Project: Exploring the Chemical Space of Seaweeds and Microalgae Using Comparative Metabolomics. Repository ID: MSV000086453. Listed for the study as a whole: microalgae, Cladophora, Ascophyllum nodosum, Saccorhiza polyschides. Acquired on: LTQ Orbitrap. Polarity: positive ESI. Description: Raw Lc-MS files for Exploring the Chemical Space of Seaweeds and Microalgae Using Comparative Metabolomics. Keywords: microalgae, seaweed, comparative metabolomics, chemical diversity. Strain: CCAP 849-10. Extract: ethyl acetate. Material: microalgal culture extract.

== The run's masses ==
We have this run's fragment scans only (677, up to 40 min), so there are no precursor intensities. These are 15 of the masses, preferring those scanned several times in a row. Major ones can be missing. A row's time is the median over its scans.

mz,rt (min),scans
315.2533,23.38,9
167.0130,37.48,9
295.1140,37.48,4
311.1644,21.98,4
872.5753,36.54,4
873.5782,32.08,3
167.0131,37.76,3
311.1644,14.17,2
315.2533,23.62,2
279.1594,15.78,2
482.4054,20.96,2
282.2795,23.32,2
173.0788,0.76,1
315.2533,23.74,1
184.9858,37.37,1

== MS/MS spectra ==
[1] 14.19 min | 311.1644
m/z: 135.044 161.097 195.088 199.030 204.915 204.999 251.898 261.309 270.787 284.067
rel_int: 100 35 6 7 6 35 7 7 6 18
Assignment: Likely Avobenzone, COc1ccc(C(=O)CC(=O)c2ccc(C(C)(C)C)cc2)cc1 (C20H22O3, [M+H]+). Estimated probability 0.84. Class: Linear 1,3-diarylpropanoids. A better scan would help confirm this.
Possible structures for C20H22O3 [M+H]+ (probability): Avobenzone, COc1ccc(C(=O)CC(=O)c2ccc(C(C)(C)C)cc2)cc1 0.84; something else 0.16

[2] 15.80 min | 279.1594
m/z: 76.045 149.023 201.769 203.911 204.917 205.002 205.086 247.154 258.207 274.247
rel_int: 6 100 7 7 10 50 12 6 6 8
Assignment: Fragments: 205.086 C12H13O3+, 149.023 C8H5O3+. Tentatively Dibutyl phthalate, CCCCOC(=O)c1ccccc1C(=O)OCCCC or a related isomer (C16H22O4, [M+H]+). Estimated probability 0.60. Class: Benzene and substituted derivatives.
Possible structures for C16H22O4 [M+H]+ (probability): Dibutyl phthalate, CCCCOC(=O)c1ccccc1C(=O)OCCCC 0.39; Butyl isobutyl phthalate, CCCCOC(=O)c1ccccc1C(=O)OCC(C)C 0.06; Diisobutyl phthalate, CC(C)COC(=O)c1ccccc1C(=O)OCC(C)C 0.03; something else 0.52

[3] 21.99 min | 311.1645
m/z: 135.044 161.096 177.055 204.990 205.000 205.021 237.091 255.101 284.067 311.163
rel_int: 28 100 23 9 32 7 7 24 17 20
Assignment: [M+H]+ of C20H22O3; best candidate, uncertain: Avobenzone, COc1ccc(C(=O)CC(=O)c2ccc(C(C)(C)C)cc2)cc1. Estimated probability 0.54. Class: Linear 1,3-diarylpropanoids. A better scan would help confirm this.
Possible structures for C20H22O3 [M+H]+ (probability): Avobenzone, COc1ccc(C(=O)CC(=O)c2ccc(C(C)(C)C)cc2)cc1 0.54; something else 0.46

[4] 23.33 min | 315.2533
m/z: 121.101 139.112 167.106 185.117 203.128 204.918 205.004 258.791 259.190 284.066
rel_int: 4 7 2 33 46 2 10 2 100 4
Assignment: Fragments: 259.190 C14H27O4+, 203.128 C10H19O4+, 185.117 C10H17O3+, 139.112 C9H15O+. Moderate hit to Dibutyl sebacate, CCCCOC(=O)CCCCCCCCC(=O)OCCCC; C18H34O4 as [M+H]+. The formula is firmer than the structure. Compound class: Lipids and lipid-like molecules > Fatty Acyls.

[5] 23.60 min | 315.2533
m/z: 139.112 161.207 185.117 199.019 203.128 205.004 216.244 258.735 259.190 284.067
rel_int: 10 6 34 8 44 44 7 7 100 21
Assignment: Tentatively Dibutyl sebacate, CCCCOC(=O)CCCCCCCCC(=O)OCCCC or a related isomer (C18H34O4, [M+H]+). Estimated probability 0.60. Class: Fatty Acyls. A better scan would help confirm this.
Possible structures for C18H34O4 [M+H]+ (probability): Dibutyl sebacate, CCCCOC(=O)CCCCCCCCC(=O)OCCCC 0.39; 10-octoxy-10-oxodecanoic acid, CCCCCCCCOC(=O)CCCCCCCCC(=O)O 0.03; something else 0.58

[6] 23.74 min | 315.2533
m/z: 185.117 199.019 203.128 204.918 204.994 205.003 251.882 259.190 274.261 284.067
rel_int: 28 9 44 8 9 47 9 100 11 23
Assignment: Fragments: 259.190 C14H27O4+, 203.128 C10H19O4+, 185.117 C10H17O3+. Tentatively Dibutyl sebacate, CCCCOC(=O)CCCCCCCCC(=O)OCCCC or a related isomer (C18H34O4, [M+H]+). Estimated probability 0.60. Class: Fatty Acyls.
Possible structures for C18H34O4 [M+H]+ (probability): Dibutyl sebacate, CCCCOC(=O)CCCCCCCCC(=O)OCCCC 0.39; something else 0.61

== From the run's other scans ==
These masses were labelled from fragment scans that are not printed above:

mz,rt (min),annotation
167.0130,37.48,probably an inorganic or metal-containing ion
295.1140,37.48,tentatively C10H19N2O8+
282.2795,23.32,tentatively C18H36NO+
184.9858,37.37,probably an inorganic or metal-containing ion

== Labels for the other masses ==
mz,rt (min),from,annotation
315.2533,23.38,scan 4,"tentatively Dibutyl sebacate or an isomer, C18H34O4 [M+H]+, usually a lab contaminant"
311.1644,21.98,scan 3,"tentatively Avobenzone, C20H22O3 [M+H]+"
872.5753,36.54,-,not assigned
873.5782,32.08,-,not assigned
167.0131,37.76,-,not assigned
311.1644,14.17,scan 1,"likely Avobenzone, C20H22O3 [M+H]+"
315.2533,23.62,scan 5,"tentatively Dibutyl sebacate or an isomer, C18H34O4 [M+H]+, usually a lab contaminant"
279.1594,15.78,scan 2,"tentatively Dibutyl phthalate or an isomer, C16H22O4 [M+H]+, usually a lab contaminant"
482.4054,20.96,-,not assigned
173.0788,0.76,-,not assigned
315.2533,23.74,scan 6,"tentatively Dibutyl sebacate or an isomer, C18H34O4 [M+H]+, usually a lab contaminant"

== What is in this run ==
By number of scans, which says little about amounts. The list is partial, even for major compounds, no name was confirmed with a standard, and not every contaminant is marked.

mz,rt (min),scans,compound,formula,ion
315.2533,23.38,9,"tentatively Dibutyl sebacate or an isomer, usually a lab contaminant",C18H34O4,[M+H]+
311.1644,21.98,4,tentatively Avobenzone,C20H22O3,[M+H]+
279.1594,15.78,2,"tentatively Dibutyl phthalate or an isomer, usually a lab contaminant",C16H22O4,[M+H]+